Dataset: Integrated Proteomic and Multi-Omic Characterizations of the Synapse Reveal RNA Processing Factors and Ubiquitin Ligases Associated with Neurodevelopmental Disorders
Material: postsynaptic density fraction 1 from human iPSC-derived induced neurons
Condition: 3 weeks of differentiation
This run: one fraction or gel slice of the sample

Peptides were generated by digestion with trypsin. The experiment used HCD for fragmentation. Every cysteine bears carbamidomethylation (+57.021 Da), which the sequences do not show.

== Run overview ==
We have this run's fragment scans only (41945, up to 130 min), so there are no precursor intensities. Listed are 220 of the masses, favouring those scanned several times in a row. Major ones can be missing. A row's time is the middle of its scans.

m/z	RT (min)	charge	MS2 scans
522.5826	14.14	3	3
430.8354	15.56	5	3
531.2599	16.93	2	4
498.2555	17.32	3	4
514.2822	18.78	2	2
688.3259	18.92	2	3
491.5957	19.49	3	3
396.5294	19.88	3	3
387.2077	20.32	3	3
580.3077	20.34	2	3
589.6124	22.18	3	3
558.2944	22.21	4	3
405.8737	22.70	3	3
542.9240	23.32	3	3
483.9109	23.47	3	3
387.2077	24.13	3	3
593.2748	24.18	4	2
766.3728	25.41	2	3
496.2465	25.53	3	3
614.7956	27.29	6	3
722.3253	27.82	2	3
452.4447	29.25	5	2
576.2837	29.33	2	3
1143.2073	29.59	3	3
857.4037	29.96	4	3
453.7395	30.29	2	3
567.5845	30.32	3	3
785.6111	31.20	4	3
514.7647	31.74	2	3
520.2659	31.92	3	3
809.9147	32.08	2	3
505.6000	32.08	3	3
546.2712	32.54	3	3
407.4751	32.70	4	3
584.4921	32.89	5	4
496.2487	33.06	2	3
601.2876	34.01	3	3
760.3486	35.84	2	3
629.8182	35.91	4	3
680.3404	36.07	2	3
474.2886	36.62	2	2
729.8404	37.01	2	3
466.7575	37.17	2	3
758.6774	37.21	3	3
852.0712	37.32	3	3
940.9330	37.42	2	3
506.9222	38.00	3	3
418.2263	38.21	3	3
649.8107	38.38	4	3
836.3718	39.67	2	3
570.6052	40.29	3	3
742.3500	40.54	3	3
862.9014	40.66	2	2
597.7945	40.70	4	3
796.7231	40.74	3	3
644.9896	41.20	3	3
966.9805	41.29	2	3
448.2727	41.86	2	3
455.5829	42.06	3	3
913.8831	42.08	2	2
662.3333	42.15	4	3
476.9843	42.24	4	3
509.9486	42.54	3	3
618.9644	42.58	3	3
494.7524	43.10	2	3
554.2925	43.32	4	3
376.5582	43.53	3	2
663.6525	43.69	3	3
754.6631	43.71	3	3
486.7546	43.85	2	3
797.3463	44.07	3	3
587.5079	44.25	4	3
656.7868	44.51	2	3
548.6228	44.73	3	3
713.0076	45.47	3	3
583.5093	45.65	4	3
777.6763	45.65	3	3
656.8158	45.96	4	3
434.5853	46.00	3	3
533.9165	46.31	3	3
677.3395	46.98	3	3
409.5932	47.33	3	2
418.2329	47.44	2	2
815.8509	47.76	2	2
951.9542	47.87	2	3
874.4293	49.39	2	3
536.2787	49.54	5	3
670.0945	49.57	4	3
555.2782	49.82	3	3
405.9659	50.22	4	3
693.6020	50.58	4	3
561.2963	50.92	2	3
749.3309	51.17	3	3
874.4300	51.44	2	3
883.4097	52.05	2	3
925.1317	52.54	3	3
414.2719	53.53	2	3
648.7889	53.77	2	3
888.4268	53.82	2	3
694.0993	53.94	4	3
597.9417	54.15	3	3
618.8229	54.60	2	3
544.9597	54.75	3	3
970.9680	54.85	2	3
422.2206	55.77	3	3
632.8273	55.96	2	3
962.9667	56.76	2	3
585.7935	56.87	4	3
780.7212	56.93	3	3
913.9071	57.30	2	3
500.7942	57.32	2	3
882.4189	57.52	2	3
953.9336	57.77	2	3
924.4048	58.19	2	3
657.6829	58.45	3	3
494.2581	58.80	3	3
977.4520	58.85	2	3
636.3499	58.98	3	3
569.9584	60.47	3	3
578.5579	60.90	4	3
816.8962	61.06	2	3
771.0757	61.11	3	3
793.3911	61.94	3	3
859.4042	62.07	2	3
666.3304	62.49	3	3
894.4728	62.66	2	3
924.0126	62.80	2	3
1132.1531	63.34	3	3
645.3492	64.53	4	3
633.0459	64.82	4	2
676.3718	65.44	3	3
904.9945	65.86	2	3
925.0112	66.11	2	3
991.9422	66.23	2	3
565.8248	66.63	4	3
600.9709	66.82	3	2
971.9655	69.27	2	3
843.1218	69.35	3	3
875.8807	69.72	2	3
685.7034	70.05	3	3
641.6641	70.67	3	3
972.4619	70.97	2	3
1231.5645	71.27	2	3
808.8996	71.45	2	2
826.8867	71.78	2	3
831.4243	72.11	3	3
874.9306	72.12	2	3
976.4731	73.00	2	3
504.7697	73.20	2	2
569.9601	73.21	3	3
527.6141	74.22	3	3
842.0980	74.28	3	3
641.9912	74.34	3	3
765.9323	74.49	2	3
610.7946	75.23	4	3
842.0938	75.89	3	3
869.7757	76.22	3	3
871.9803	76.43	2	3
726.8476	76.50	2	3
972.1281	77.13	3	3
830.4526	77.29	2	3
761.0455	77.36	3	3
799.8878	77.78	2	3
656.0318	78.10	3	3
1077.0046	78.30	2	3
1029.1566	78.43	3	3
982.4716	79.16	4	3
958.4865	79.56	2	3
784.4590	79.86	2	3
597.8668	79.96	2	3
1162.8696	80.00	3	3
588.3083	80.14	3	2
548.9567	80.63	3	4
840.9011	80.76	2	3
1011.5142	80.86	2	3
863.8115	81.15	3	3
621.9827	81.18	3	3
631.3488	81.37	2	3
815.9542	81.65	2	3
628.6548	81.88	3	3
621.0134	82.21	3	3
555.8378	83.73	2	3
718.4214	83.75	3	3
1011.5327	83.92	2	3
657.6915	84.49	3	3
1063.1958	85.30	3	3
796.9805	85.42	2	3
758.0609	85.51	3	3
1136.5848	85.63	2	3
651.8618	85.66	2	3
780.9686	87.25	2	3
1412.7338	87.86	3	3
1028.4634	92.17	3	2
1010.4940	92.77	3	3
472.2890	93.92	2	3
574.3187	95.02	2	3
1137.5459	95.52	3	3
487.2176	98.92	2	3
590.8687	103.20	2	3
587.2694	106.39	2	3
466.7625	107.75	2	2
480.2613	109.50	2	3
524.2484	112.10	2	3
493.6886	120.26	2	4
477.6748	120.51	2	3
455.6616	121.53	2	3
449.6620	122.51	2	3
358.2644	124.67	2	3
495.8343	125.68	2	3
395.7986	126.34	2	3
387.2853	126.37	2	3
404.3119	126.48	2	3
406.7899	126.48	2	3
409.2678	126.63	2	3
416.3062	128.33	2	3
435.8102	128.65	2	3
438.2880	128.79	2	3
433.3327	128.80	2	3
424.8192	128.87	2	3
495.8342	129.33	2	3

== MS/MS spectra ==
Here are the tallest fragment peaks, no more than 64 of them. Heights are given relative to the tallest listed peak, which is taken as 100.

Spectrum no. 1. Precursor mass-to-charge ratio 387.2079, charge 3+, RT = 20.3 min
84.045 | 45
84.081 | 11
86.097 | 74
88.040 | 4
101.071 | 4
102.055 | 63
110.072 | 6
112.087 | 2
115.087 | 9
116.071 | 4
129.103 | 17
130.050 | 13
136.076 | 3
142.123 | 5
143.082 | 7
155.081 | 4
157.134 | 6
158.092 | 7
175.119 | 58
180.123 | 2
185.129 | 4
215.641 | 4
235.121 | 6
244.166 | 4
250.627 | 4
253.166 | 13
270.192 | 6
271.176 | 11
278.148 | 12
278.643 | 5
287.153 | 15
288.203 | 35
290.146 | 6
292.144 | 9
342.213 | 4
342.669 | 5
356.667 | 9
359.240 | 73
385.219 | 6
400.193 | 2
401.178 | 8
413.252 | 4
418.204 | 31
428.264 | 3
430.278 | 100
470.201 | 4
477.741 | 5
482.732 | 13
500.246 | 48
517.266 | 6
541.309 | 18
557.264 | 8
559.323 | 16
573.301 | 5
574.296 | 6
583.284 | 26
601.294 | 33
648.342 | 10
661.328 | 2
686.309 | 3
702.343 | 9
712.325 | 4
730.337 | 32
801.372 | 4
Sequence: LRDDTEAAIR
Reliability: 99%
Peak assignments: 84.05 [Imm-E-H2O]; 86.10 [Imm-L/I]; 88.04 [Imm-D]; 102.06 [Imm-E]; 112.09 [Imm-R-NH3]; 115.09 [int. AA-CO]; 143.08 [int. AA]; 157.13 [int. AI-CO]; 158.09 [y1-NH3]; 175.12 [y1]; 180.12 [y3²⁺]; 185.13 [int. AI]; 215.64 [y4²⁺]; 250.63 [b4²⁺]; 253.17 [b2-NH3]; 270.19 [b2]; 271.18 [y2-NH3]; 288.20 [y2]; 292.14 [b5-H2O²⁺]; 342.21 [y3-NH3]; 356.67 [b6-H2O²⁺]; 359.24 [y3]; 385.22 [b3]; 413.25 [y4-NH3]; 430.28 [y4]; 500.25 [b4]; 541.31 [y5-H2O]; 559.32 [y5]; 573.30 [a5]; 583.28 [b5-H2O]; 601.29 [b5]; 702.34 [a6]; 712.33 [b6-H2O]; 730.34 [b6]; 801.37 [b7]

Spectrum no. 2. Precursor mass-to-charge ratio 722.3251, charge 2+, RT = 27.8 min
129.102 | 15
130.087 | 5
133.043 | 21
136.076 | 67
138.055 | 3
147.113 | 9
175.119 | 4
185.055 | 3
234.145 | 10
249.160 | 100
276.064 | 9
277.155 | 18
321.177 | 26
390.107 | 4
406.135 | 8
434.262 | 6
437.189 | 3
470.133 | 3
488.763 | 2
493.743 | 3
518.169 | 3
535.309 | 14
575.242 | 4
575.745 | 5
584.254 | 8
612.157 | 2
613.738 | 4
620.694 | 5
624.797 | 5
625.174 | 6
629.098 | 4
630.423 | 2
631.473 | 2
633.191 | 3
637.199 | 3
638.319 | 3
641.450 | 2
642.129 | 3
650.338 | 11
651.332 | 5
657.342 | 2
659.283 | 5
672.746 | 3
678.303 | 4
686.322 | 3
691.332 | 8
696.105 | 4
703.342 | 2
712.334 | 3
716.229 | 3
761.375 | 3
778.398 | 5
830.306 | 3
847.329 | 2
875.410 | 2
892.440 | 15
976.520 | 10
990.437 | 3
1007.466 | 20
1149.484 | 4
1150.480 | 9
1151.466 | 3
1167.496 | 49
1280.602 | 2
Sequence: YICDNQDTISSK
Reliability: 99%
Peak assignments: 129.10 [y1-H2O]; 130.09 [y1-NH3]; 133.04 [Imm-C(cam)]; 136.08 [Imm-Y]; 147.11 [y1]; 234.15 [y2]; 249.16 [a2]; 276.06 [int. CD]; 277.16 [b2]; 321.18 [y3]; 390.11 [int. CDN]; 434.26 [y4]; 437.19 [b3]; 518.17 [int. CDNQ]; 535.31 [y5]; 575.24 [y10-H2O²⁺]; 575.75 [y10-NH3²⁺]; 584.25 [y10²⁺]; 650.34 [y6]; 761.38 [y7-NH3]; 778.40 [y7]; 875.41 [y8-NH3]; 892.44 [y8]; 990.44 [y9-NH3]; 1007.47 [y9]; 1149.48 [y10-H2O]; 1150.48 [y10-NH3]; 1167.50 [y10]

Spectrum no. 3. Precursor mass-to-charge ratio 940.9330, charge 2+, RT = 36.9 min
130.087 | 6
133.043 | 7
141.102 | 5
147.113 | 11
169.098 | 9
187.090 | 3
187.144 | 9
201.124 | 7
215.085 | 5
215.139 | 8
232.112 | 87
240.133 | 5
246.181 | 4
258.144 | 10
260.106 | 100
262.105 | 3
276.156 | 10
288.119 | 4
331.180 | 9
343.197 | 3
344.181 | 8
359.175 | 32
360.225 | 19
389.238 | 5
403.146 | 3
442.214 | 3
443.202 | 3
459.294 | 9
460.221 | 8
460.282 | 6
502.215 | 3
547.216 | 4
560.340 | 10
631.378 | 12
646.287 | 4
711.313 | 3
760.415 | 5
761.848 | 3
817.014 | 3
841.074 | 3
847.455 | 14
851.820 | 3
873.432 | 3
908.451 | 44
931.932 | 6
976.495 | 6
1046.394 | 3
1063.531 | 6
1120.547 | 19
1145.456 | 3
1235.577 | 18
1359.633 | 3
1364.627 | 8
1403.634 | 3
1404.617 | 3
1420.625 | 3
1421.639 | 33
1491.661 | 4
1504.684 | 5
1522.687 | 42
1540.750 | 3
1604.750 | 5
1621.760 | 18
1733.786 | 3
Sequence: CVVTGEDGSESEATVNVK
Reliability: 99%
Peak assignments: 130.09 [y1-NH3]; 133.04 [a1]; 147.11 [y1]; 201.12 [int. VT]; 232.11 [a2]; 240.13 [int. VTG-H2O]; 246.18 [y2]; 258.14 [int. VTG]; 260.11 [b2]; 288.12 [int. TGE]; 331.18 [a3]; 343.20 [y3-NH3]; 359.18 [b3]; 360.23 [y3]; 403.15 [int. TGED]; 442.21 [b4-H2O]; 459.29 [y4]; 460.22 [b4]; 560.34 [y5]; 631.38 [y6]; 646.29 [b6]; 760.42 [y7]; 761.85 [y15²⁺]; 847.46 [y8]; 931.93 [precursor-H2O²⁺]; 976.50 [y9]; 1063.53 [y10]; 1120.55 [y11]; 1235.58 [y12]; 1364.63 [y13]; 1403.63 [y14-H2O]; 1404.62 [y14-NH3]; 1421.64 [y14]; 1504.68 [y15-H2O]; 1522.69 [y15]; 1621.76 [y16]

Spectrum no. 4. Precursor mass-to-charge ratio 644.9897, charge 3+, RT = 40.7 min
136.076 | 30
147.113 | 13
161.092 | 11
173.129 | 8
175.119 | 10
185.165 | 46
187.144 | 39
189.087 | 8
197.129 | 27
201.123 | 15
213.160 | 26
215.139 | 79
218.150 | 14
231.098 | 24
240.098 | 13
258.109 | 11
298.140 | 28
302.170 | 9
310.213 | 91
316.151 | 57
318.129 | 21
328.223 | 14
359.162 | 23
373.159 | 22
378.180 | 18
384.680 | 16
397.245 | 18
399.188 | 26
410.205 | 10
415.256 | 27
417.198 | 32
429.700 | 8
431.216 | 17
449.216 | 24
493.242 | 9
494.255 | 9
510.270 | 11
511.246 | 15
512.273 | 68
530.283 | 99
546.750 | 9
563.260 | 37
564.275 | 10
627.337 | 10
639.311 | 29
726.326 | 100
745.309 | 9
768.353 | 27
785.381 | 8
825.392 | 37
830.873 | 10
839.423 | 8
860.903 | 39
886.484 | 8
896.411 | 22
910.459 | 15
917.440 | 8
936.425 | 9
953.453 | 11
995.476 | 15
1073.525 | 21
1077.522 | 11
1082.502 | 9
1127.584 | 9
Sequence: VLPPNTTQEQVYNACAK
Reliability: 99%
Peak assignments: 136.08 [Imm-Y]; 147.11 [y1]; 185.17 [a2]; 201.12 [y2-NH3]; 213.16 [b2]; 218.15 [y2]; 310.21 [b3]; 378.18 [y3]; 410.21 [int. PPNT]; 449.22 [y4]; 563.26 [y5]; 639.31 [precursor-NH3³⁺]; 726.33 [y6]; 825.39 [y7]; 860.90 [y15²⁺]; 917.44 [y16²⁺]; 936.43 [y8-NH3]; 953.45 [y8]; 1082.50 [y9]

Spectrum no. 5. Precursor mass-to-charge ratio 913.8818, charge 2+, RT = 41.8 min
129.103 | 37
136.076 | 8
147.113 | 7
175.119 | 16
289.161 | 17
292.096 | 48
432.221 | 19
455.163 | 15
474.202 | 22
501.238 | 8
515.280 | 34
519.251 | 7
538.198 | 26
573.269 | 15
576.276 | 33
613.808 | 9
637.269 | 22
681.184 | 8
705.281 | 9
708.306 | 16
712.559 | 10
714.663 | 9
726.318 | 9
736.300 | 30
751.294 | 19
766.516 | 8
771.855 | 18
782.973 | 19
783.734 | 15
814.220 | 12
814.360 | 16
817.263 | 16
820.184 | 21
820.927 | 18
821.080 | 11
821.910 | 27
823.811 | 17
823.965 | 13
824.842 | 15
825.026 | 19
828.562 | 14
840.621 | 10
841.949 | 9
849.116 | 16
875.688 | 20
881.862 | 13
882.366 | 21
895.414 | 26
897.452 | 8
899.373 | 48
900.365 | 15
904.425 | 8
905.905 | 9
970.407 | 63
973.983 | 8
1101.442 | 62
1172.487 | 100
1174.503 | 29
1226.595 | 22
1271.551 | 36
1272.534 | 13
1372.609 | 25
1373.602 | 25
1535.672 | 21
Sequence: SGM[Oxidation]YTVAMAYCGSGNNK
Reliability: 99%
Peak assignments: 129.10 [y1-H2O]; 136.08 [Imm-Y]; 147.11 [y1]; 292.10 [b3]; 432.22 [y4]; 455.16 [b4]; 501.24 [y5-H2O]; 519.25 [y5]; 538.20 [b5-H2O]; 576.28 [y6]; 637.27 [b6-H2O]; 708.31 [b7-H2O]; 726.32 [b7]; 736.30 [y7]; 899.37 [y8]; 970.41 [y9]; 1101.44 [y10]; 1172.49 [y11]; 1271.55 [y12]; 1372.61 [y13]; 1373.60 [y13 M+1]; 1535.67 [y14]

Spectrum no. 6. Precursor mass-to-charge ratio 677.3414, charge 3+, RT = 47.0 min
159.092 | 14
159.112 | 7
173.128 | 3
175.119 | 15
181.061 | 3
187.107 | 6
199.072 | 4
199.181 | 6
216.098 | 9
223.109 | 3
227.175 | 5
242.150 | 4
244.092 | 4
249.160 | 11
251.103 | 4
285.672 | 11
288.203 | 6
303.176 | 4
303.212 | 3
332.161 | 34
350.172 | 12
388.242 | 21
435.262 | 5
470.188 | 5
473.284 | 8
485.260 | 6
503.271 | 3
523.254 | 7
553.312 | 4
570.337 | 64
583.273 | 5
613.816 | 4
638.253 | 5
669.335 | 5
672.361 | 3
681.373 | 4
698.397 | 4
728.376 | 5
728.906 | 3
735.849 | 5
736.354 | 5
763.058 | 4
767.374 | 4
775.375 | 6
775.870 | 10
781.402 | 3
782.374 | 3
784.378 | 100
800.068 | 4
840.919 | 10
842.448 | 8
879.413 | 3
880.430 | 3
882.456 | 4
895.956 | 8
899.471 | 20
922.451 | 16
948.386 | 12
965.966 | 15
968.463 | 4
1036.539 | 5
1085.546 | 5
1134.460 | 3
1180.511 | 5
Sequence: VSYIPDEQIAQGPEN[Deamidated]GRR
Reliability: 90%
Peak assignments: 159.11 [a2]; 175.12 [y1]; 187.11 [b2]; 223.11 [int. SY-CO]; 242.15 [int. QI]; 251.10 [int. SY]; 332.16 [b3-H2O]; 350.17 [b3]; 388.24 [y3]; 470.19 [int. PDEQ]; 485.26 [y4-H2O]; 503.27 [y4]; 583.27 [int. PDEQI]; 613.82 [y11²⁺]; 669.34 [y12-H2O²⁺]; 735.85 [y13²⁺]; 736.35 [y13²⁺ M+1]; 775.38 [y14-H2O²⁺]; 775.87 [y14-NH3²⁺]; 784.38 [y14²⁺]; 840.92 [y15²⁺]; 922.45 [y16²⁺]; 965.97 [y17²⁺]; 968.46 [y9-NH3]

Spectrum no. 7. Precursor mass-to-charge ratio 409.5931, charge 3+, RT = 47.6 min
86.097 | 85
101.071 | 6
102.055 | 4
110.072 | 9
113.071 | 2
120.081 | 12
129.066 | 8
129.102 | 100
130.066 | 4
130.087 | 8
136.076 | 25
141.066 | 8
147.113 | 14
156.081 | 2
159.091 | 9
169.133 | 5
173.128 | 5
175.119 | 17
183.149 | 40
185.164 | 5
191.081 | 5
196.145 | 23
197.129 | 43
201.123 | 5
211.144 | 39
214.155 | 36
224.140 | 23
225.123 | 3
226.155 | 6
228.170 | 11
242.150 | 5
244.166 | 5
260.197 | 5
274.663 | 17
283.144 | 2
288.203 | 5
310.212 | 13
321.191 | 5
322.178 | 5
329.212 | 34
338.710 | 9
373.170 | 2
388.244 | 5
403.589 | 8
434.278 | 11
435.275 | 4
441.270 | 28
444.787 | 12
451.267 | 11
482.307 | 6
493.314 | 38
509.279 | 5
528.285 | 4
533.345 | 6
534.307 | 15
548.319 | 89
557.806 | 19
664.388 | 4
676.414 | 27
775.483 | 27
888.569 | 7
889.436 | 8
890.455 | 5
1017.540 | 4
Sequence: QLPLVKPYLR
Reliability: 99%
Peak assignments: 86.10 [Imm-L/I]; 101.07 [a1]; 136.08 [Imm-Y]; 175.12 [y1]; 183.15 [int. LP-CO]; 211.14 [int. LP]; 214.16 [a2]; 224.14 [b2-H2O]; 225.12 [b2-NH3]; 226.16 [int. KP]; 228.17 [int. VK]; 242.15 [b2]; 274.66 [y4²⁺]; 288.20 [y2]; 310.21 [int. PLV]; 321.19 [b3-H2O]; 322.18 [b3-NH3]; 329.21 [y8³⁺]; 338.71 [y5²⁺]; 388.24 [y6²⁺]; 403.59 [precursor-H2O³⁺]; 434.28 [b4-H2O]; 444.79 [y7²⁺]; 451.27 [y3]; 493.31 [y8²⁺]; 533.35 [b5-H2O]; 548.32 [y4]; 676.41 [y5]; 775.48 [y6]; 888.57 [y7]

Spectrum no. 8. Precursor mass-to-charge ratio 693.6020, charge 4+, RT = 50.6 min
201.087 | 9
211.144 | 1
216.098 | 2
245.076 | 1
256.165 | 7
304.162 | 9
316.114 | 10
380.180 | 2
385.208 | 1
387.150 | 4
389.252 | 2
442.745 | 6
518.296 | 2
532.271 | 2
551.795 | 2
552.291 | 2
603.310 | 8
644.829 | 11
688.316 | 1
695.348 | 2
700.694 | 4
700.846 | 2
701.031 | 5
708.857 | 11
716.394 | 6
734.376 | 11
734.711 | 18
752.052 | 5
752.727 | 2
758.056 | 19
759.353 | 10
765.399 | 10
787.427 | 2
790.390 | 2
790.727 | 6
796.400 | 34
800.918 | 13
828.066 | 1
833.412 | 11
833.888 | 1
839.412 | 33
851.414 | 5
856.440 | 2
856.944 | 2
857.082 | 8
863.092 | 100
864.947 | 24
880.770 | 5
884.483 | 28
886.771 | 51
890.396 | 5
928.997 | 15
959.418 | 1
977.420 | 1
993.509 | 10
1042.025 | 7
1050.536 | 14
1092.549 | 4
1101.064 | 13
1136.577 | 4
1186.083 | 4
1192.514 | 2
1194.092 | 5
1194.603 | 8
Sequence: LAAEDATNEKQALQGEREGLEETLR
Reliability: 99%
Peak assignments: 201.09 [int. AE]; 216.10 [int. TN]; 245.08 [int. ED]; 256.17 [b3]; 316.11 [int. AED]; 385.21 [b4]; 387.15 [int. AAED]; 389.25 [y3]; 518.30 [y4]; 551.80 [y9²⁺]; 644.83 [y11²⁺]; 700.69 [y18³⁺]; 701.03 [y18³⁺ M+1]; 708.86 [y12²⁺]; 734.38 [y19³⁺]; 734.71 [y19³⁺ M+1]; 758.06 [y20³⁺]; 765.40 [y13²⁺]; 796.40 [y21³⁺]; 800.92 [y14²⁺]; 839.41 [y22³⁺]; 856.44 [y15-NH3²⁺]; 856.94 [y15-NH3²⁺ M+1]; 863.09 [y23³⁺]; 864.95 [y15²⁺]; 886.77 [y24³⁺]; 929.00 [y16²⁺]; 993.51 [y17²⁺]; 1042.03 [y18-NH3²⁺]; 1050.54 [y18²⁺]; 1092.55 [y19-NH3²⁺]; 1101.06 [y19²⁺]; 1136.58 [y20²⁺]; 1194.09 [y21²⁺]; 1194.60 [y21²⁺ M+1]

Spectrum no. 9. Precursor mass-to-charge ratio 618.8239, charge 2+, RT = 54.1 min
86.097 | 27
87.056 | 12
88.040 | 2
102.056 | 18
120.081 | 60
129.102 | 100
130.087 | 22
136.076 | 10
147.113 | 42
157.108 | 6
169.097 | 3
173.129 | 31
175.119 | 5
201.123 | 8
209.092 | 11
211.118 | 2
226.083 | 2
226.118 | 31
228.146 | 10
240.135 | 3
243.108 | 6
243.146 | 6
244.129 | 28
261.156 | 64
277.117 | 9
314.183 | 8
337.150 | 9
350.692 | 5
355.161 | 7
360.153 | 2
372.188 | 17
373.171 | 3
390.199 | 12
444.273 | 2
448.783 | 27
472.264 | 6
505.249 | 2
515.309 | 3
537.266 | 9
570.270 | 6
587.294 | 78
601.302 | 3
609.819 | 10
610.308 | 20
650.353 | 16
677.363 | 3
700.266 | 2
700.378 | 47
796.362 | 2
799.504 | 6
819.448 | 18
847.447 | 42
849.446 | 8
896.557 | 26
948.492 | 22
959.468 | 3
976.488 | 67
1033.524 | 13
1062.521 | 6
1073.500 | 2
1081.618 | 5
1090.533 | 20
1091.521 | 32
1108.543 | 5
Sequence: RAPFDLFENK
Reliability: 99%
Peak assignments: 86.10 [Imm-L/I]; 87.06 [Imm-N]; 88.04 [Imm-D]; 102.06 [Imm-E]; 120.08 [Imm-F]; 129.10 [y1-H2O]; 130.09 [y1-NH3]; 147.11 [y1]; 169.10 [int. AP]; 211.12 [b2-NH3]; 228.15 [b2]; 243.15 [y2-H2O]; 244.13 [y2-NH3]; 261.16 [y2]; 277.12 [int. FE]; 350.69 [b6²⁺]; 360.15 [int. PFD]; 372.19 [y3-H2O]; 373.17 [y3-NH3]; 390.20 [y3]; 444.27 [a4]; 472.26 [b4]; 505.25 [y8²⁺]; 537.27 [y4]; 570.27 [b5-NH3]; 587.29 [b5]; 609.82 [precursor-H2O²⁺]; 610.31 [precursor-NH3²⁺]; 650.35 [y5]; 700.38 [b6]; 819.45 [a7]; 847.45 [b7]; 948.49 [a8]; 959.47 [b8-NH3]; 976.49 [b8]; 1062.52 [y9-H2O]; 1073.50 [b9-NH3]; 1090.53 [b9]

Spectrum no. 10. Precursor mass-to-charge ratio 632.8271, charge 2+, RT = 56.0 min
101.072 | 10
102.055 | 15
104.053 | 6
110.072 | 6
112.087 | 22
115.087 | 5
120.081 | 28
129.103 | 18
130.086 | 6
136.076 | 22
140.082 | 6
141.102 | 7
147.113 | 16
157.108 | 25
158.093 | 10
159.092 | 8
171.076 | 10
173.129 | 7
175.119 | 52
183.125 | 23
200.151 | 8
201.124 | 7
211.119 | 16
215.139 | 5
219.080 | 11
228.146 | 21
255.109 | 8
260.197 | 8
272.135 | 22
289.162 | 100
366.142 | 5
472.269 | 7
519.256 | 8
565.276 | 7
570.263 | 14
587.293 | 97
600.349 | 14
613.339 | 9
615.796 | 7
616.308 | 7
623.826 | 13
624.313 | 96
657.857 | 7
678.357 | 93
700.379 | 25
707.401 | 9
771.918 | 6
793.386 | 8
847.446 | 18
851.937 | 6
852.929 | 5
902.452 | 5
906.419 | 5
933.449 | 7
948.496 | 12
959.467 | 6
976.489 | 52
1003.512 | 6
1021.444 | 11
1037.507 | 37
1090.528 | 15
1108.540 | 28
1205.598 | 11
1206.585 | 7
Sequence: RAPFDLFENR
Reliability: 99%
Peak assignments: 102.06 [Imm-E]; 112.09 [Imm-R-NH3]; 120.08 [Imm-F]; 157.11 [y1-H2O]; 158.09 [y1-NH3]; 175.12 [y1]; 200.15 [a2]; 211.12 [b2-NH3]; 228.15 [b2]; 272.14 [y2-NH3]; 289.16 [y2]; 472.27 [b4]; 519.26 [y8²⁺]; 565.28 [y4]; 570.26 [b5-NH3]; 587.29 [b5]; 623.83 [precursor-H2O²⁺]; 624.31 [precursor-NH3²⁺]; 678.36 [y5]; 700.38 [b6]; 793.39 [y6]; 847.45 [b7]; 948.50 [a8]; 959.47 [b8-NH3]; 976.49 [b8]; 1037.51 [y8]; 1090.53 [b9]; 1108.54 [y9]

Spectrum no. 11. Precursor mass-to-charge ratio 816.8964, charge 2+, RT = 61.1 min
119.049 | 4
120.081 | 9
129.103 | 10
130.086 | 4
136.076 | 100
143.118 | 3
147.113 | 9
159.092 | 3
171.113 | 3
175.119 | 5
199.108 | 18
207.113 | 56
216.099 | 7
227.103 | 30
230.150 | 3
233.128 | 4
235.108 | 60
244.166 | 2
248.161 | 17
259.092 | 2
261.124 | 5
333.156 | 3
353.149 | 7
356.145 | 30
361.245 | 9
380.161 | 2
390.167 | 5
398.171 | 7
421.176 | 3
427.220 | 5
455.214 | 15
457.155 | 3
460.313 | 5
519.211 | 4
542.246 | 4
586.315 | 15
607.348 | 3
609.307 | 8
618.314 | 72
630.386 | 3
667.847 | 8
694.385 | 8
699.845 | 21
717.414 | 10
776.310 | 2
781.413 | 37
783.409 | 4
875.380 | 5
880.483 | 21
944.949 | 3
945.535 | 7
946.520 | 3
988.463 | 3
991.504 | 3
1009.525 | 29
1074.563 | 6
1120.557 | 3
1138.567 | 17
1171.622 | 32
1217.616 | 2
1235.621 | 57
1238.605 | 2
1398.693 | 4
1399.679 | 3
Sequence: SFYPEEVSSM[Oxidation]VLTK
Reliability: 99%
Peak assignments: 120.08 [Imm-F]; 129.10 [y1-H2O]; 130.09 [y1-NH3]; 136.08 [Imm-Y]; 147.11 [y1]; 199.11 [int. PE-CO]; 207.11 [a2]; 227.10 [int. PE]; 230.15 [y2-H2O]; 233.13 [int. YP-CO]; 235.11 [b2]; 248.16 [y2]; 259.09 [int. EE]; 261.12 [int. YP]; 356.15 [int. PEE]; 361.25 [y3]; 380.16 [b3-H2O]; 390.17 [int. YPE]; 398.17 [b3]; 421.18 [int. VSSM[Oxidation]]; 455.21 [int. PEEV]; 460.31 [y4]; 519.21 [int. YPEE]; 542.25 [int. PEEVS]; 586.32 [y11-CH4SO²⁺]; 607.35 [y5]; 609.31 [y11-H2O²⁺]; 618.31 [y11²⁺]; 630.39 [y6-CH4SO]; 667.85 [y12-CH4SO²⁺]; 694.39 [y6]; 699.85 [y12²⁺]; 717.41 [y7-CH4SO]; 781.41 [y7]; 880.48 [y8]; 1009.53 [y9]; 1074.56 [y10-CH4SO]; 1120.56 [y10-H2O]; 1138.57 [y10]; 1171.62 [y11-CH4SO]; 1217.62 [y11-H2O]; 1235.62 [y11]; 1398.69 [y12]

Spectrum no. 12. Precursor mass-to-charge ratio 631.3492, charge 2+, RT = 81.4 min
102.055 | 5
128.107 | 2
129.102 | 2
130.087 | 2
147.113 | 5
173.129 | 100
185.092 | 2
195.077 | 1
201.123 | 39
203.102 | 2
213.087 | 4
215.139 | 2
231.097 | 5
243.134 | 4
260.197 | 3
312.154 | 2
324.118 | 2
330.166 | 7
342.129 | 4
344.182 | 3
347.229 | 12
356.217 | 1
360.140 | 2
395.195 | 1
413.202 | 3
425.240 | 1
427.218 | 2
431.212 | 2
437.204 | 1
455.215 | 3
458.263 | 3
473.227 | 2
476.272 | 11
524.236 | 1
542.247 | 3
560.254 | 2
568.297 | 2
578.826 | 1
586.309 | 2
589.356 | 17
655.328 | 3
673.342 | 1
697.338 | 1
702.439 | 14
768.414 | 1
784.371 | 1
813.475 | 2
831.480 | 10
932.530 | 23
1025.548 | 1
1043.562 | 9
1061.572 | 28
Sequence: SLETEILESLK
Reliability: 99%
Peak assignments: 102.06 [Imm-E]; 129.10 [y1-H2O]; 130.09 [y1-NH3]; 147.11 [y1]; 173.13 [a2]; 201.12 [b2]; 203.10 [int. ET-CO]; 213.09 [int. ET-H2O]; 215.14 [int. LE-CO]; 231.10 [int. ET]; 243.13 [int. LE]; 260.20 [y2]; 312.15 [b3-H2O]; 330.17 [b3]; 342.13 [int. ETE-H2O]; 344.18 [int. LET]; 347.23 [y3]; 356.22 [int. EIL]; 360.14 [int. ETE]; 413.20 [b4-H2O]; 431.21 [b4]; 458.26 [y4-H2O]; 473.23 [int. LETE]; 476.27 [y4]; 542.25 [b5-H2O]; 560.25 [b5]; 578.83 [y10-H2O²⁺]; 589.36 [y5]; 655.33 [b6-H2O]; 673.34 [b6]; 702.44 [y6]; 768.41 [b7-H2O]; 813.48 [y7-H2O]; 831.48 [y7]; 932.53 [y8]; 1043.56 [y9-H2O]; 1061.57 [y9]

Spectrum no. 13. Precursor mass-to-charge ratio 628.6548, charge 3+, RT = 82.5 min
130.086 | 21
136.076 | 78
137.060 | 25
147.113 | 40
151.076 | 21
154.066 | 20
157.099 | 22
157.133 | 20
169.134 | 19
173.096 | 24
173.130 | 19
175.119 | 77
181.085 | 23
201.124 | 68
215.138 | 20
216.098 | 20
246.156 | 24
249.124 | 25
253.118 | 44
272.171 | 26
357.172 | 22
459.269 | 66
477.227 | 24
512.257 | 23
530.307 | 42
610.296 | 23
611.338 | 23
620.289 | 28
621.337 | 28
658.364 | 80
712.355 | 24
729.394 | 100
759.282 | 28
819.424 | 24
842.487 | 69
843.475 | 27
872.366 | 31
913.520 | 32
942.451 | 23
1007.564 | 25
Sequence: NEEDAAELVALAQAVNAR
Reliability: 99%
Peak assignments: 175.12 [y1]; 216.10 [a2]; 246.16 [y2]; 459.27 [y4]; 530.31 [y5]; 658.36 [y6]; 729.39 [y7]; 759.28 [b7]; 842.49 [y8]; 872.37 [b8]; 913.52 [y9]

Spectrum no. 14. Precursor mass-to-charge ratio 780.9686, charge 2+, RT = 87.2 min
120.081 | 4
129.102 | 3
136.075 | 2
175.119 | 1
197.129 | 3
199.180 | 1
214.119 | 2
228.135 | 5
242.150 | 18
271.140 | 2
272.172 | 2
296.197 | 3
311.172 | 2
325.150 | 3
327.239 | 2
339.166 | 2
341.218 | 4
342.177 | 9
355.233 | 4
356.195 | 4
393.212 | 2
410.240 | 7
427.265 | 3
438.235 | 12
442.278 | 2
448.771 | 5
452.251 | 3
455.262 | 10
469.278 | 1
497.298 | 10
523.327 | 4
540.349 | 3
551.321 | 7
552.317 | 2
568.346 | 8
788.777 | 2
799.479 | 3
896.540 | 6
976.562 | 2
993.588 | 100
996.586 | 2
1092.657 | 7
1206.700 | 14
Sequence: GALINVPPPFLGLPR
Reliability: 99%
Peak assignments: 120.08 [Imm-F]; 175.12 [y1]; 197.13 [int. VP]; 214.12 [int. NV]; 228.14 [int. IN]; 242.15 [b3]; 272.17 [y2]; 311.17 [int. NVP]; 327.24 [a4]; 341.22 [int. LIN]; 355.23 [b4]; 442.28 [y4]; 448.77 [y8²⁺]; 452.25 [b5-NH3]; 455.26 [int. PPFL]; 469.28 [b5]; 497.30 [y9²⁺]; 540.35 [a6]; 551.32 [b6-NH3]; 552.32 [int. PPPFL]; 568.35 [b6]; 799.48 [y7]; 896.54 [y8]; 976.56 [y9-NH3]; 993.59 [y9]; 1092.66 [y10]; 1206.70 [y11]

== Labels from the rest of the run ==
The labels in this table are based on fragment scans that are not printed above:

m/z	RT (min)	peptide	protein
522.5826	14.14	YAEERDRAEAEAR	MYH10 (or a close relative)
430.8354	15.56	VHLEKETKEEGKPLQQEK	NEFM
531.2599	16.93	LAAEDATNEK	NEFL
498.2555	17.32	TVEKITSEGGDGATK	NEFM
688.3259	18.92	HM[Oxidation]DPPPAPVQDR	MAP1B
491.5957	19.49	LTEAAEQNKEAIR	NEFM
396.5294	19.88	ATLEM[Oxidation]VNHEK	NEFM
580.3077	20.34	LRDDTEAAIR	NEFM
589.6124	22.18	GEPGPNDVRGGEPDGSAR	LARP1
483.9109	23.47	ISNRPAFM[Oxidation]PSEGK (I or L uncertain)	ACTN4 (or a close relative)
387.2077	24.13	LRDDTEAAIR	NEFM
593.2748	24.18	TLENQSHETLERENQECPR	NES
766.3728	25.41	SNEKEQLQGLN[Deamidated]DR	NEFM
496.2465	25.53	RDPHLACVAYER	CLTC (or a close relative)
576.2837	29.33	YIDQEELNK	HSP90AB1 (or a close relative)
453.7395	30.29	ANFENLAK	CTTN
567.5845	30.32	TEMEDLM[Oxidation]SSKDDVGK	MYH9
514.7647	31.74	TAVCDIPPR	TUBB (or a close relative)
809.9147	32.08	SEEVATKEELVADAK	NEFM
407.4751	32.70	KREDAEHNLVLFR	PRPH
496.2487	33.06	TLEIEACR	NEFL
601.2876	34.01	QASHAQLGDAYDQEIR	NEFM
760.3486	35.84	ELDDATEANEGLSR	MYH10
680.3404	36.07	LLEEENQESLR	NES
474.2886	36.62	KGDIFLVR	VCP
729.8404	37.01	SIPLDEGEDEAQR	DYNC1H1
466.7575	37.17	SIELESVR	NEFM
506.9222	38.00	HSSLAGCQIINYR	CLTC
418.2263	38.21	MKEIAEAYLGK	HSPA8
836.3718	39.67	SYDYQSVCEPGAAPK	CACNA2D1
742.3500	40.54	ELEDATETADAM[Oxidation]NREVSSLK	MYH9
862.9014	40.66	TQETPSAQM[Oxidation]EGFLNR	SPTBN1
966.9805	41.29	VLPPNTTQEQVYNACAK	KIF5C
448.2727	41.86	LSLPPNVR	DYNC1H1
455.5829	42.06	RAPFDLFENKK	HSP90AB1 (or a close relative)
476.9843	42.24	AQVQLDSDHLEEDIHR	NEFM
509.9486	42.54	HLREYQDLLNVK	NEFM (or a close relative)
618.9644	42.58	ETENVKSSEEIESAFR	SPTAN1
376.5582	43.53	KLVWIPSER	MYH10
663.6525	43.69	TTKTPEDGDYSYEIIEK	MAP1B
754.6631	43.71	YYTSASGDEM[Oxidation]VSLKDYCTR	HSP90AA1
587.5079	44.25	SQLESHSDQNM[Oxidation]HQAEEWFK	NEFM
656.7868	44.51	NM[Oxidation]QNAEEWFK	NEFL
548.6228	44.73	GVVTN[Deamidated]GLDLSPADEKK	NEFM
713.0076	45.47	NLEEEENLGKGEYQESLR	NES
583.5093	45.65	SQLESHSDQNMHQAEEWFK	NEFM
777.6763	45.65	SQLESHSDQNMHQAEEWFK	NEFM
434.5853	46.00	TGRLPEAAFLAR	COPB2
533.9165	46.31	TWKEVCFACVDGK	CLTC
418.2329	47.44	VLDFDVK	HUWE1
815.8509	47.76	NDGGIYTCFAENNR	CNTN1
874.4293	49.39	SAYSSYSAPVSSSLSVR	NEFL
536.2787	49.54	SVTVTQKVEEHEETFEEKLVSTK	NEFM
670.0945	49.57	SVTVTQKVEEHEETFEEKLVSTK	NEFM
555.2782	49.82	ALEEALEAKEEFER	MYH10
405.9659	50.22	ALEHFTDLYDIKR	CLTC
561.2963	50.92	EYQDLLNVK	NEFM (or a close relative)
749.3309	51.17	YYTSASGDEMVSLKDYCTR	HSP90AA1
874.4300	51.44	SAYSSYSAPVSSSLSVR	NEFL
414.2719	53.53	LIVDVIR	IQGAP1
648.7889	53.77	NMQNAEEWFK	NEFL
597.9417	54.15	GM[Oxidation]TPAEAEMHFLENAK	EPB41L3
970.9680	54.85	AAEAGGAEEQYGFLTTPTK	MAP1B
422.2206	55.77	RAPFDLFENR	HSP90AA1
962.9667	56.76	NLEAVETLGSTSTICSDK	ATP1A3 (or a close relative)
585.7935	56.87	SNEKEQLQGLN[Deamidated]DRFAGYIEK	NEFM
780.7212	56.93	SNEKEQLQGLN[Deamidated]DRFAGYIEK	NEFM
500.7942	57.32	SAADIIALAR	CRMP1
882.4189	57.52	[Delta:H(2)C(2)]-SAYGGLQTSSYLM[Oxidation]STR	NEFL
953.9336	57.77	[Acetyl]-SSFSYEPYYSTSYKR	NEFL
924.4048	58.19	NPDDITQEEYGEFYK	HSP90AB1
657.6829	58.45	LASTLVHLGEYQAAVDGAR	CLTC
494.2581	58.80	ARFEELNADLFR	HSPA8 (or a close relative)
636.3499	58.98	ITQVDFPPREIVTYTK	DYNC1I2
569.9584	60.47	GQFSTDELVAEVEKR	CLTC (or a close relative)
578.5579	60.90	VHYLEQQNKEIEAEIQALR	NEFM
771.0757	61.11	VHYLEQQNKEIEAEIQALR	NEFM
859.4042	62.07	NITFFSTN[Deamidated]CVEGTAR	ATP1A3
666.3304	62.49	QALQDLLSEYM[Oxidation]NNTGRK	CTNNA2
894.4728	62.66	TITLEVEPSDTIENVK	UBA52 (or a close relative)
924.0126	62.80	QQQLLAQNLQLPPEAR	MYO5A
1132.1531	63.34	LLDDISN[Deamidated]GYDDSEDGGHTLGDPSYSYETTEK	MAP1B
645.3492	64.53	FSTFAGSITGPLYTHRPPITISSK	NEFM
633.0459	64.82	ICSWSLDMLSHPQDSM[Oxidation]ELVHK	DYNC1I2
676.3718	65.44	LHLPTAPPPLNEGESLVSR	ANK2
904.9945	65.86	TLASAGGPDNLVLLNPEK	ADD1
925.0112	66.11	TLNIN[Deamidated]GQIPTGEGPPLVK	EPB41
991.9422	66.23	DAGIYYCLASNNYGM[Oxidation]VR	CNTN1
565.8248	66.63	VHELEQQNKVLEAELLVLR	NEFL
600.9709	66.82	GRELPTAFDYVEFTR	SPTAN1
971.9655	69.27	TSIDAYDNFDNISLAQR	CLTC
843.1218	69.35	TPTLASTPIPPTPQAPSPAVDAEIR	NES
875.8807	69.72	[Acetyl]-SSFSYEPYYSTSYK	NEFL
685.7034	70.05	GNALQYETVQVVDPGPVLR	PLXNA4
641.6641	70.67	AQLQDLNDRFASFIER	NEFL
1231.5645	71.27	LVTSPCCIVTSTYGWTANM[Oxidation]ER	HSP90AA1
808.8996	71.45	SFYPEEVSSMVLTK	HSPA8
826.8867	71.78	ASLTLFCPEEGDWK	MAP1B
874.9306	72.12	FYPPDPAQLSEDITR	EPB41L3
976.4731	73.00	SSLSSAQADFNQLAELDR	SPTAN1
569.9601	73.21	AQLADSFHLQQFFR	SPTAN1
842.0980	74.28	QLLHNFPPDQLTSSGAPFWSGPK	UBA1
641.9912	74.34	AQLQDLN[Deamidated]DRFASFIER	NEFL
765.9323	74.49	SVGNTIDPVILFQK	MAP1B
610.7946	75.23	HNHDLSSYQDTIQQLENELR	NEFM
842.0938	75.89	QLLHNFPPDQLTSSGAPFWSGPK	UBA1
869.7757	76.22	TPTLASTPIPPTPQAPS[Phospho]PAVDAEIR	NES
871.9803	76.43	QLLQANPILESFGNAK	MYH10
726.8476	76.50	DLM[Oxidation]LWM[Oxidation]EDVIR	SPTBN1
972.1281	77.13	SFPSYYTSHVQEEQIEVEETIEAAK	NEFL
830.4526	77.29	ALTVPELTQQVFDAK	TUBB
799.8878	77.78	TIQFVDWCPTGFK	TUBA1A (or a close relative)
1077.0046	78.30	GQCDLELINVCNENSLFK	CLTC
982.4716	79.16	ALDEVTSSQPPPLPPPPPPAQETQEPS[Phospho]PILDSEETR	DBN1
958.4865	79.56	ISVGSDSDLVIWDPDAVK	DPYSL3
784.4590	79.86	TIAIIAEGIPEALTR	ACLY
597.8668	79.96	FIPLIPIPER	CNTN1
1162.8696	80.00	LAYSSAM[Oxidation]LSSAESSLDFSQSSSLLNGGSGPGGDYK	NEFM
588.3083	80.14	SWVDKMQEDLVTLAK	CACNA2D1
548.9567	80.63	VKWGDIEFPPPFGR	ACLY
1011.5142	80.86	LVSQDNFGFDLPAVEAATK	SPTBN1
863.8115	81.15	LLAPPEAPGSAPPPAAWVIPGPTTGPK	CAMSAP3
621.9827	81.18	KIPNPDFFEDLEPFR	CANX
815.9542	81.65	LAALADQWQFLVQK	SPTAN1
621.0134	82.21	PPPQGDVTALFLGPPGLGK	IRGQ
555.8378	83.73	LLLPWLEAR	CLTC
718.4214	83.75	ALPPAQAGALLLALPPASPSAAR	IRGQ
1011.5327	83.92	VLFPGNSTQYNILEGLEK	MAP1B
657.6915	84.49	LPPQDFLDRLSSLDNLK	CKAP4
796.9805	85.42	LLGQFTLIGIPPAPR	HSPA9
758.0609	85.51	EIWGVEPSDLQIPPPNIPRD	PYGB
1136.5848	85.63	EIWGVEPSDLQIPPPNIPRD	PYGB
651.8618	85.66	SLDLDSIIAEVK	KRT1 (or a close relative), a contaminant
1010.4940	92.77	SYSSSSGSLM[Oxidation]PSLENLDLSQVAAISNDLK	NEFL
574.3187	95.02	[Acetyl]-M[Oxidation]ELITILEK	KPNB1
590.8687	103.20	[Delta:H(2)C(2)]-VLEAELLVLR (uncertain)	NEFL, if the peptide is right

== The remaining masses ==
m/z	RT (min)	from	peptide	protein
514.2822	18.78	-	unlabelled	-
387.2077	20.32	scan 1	LRDDTEAAIR	NEFM
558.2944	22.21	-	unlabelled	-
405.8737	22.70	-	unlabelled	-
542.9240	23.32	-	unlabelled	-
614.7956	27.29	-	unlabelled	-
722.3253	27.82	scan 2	YICDNQDTISSK	ALB of Bos taurus, a contaminant
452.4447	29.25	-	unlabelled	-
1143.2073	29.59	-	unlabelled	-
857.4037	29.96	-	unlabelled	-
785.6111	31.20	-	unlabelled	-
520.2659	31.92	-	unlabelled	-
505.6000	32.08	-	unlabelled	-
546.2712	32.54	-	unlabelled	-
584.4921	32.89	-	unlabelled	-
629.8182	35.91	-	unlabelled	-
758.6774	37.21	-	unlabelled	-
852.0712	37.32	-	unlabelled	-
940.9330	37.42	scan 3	CVVTGEDGSESEATVNVK	NCAM1
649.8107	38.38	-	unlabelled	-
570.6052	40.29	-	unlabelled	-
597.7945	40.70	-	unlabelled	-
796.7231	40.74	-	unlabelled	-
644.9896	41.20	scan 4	VLPPNTTQEQVYNACAK	KIF5C
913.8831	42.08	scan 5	SGM[Oxidation]YTVAMAYCGSGNNK	PSMD1
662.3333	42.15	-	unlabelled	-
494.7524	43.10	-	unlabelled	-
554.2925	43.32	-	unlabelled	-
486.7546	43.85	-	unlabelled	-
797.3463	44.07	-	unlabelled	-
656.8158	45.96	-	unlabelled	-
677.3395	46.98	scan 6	VSYIPDEQIAQGPEN[Deamidated]GRR	IGF2BP1
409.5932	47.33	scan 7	QLPLVKPYLR	CLTC (or a close relative)
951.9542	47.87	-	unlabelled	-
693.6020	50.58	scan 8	LAAEDATNEKQALQGEREGLEETLR	NEFL
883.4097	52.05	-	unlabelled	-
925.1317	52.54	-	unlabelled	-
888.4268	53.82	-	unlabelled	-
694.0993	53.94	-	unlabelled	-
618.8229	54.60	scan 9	RAPFDLFENK	HSP90AB1 (or a close relative)
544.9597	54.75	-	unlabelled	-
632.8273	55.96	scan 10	RAPFDLFENR	HSP90AA1
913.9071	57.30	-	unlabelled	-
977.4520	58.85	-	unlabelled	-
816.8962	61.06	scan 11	SFYPEEVSSM[Oxidation]VLTK	HSPA8
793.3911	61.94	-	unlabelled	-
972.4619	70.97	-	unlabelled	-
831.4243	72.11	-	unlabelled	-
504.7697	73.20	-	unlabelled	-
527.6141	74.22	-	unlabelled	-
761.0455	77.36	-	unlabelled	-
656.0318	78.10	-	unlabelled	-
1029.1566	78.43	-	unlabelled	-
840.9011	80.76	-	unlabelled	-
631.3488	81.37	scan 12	SLETEILESLK	NES
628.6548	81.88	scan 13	NEEDAAELVALAQAVNAR	UBA1
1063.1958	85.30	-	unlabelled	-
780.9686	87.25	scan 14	GALINVPPPFLGLPR	VARS1
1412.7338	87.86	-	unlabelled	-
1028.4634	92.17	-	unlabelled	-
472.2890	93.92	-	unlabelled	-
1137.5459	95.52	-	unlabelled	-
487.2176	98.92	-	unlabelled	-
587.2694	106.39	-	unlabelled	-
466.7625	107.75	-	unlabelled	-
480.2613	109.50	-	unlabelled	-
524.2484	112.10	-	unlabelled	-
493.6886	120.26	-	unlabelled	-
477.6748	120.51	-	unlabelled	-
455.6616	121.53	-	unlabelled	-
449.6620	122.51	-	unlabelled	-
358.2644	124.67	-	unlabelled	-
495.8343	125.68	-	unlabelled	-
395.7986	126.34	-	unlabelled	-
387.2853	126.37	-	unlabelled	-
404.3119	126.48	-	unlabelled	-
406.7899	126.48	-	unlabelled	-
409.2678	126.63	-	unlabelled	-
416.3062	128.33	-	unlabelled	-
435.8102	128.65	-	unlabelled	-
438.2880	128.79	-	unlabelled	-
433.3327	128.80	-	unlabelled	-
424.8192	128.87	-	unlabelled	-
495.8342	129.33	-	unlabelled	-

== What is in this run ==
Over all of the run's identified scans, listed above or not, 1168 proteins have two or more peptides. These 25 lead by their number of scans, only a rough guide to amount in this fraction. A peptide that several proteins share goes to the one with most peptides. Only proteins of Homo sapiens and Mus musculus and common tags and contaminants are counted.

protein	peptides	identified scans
Neurofilament medium polypeptide (NEFM, P07197)	105	605
Cytoplasmic dynein 1 heavy chain 1 (DYNC1H1, Q14204)	274	493
Spectrin alpha chain, non-erythrocytic 1 (SPTAN1, Q13813)	192	369
Neurofilament light polypeptide (NEFL, P07196)	63	349
Clathrin heavy chain 1 (CLTC, Q00610)	117	335
Spectrin beta chain, non-erythrocytic 1 (SPTBN1, Q01082)	163	327
Microtubule-associated protein 1B (MAP1B, P46821)	110	278
Ankyrin-2 (ANK2, Q01484)	167	257
Myosin-10 (MYH10, P35580)	150	253
Myosin-9 (MYH9, P35579)	115	226
Heat shock protein HSP 90-beta (HSP90AB1, P08238)	65	168
Nestin (NES, P48681)	83	161
Heat shock cognate 71 kDa protein (HSPA8, P11142)	42	146
Fatty acid synthase (FASN, P49327)	91	135
Spectrin beta chain, non-erythrocytic 2 (SPTBN2, O15020)	97	132
Unconventional myosin-Va (MYO5A, Q9Y4I1)	77	129
Contactin-1 (CNTN1, Q12860)	56	124
Kinesin heavy chain isoform 5C (KIF5C, O60282)	71	120
Filamin-C (FLNC, Q14315)	89	113
Sodium/potassium-transporting ATPase subunit alpha-3 (ATP1A3, P13637)	51	108
DNA-dependent protein kinase catalytic subunit (PRKDC, P78527)	88	101
Plectin (PLEC, Q15149)	90	97
Band 4.1-like protein 3 (EPB41L3, Q9Y2J2)	53	88
Transitional endoplasmic reticulum ATPase (VCP, P55072)	49	87
Albumin (ALB, P02769, Bos taurus), a common contaminant	45	86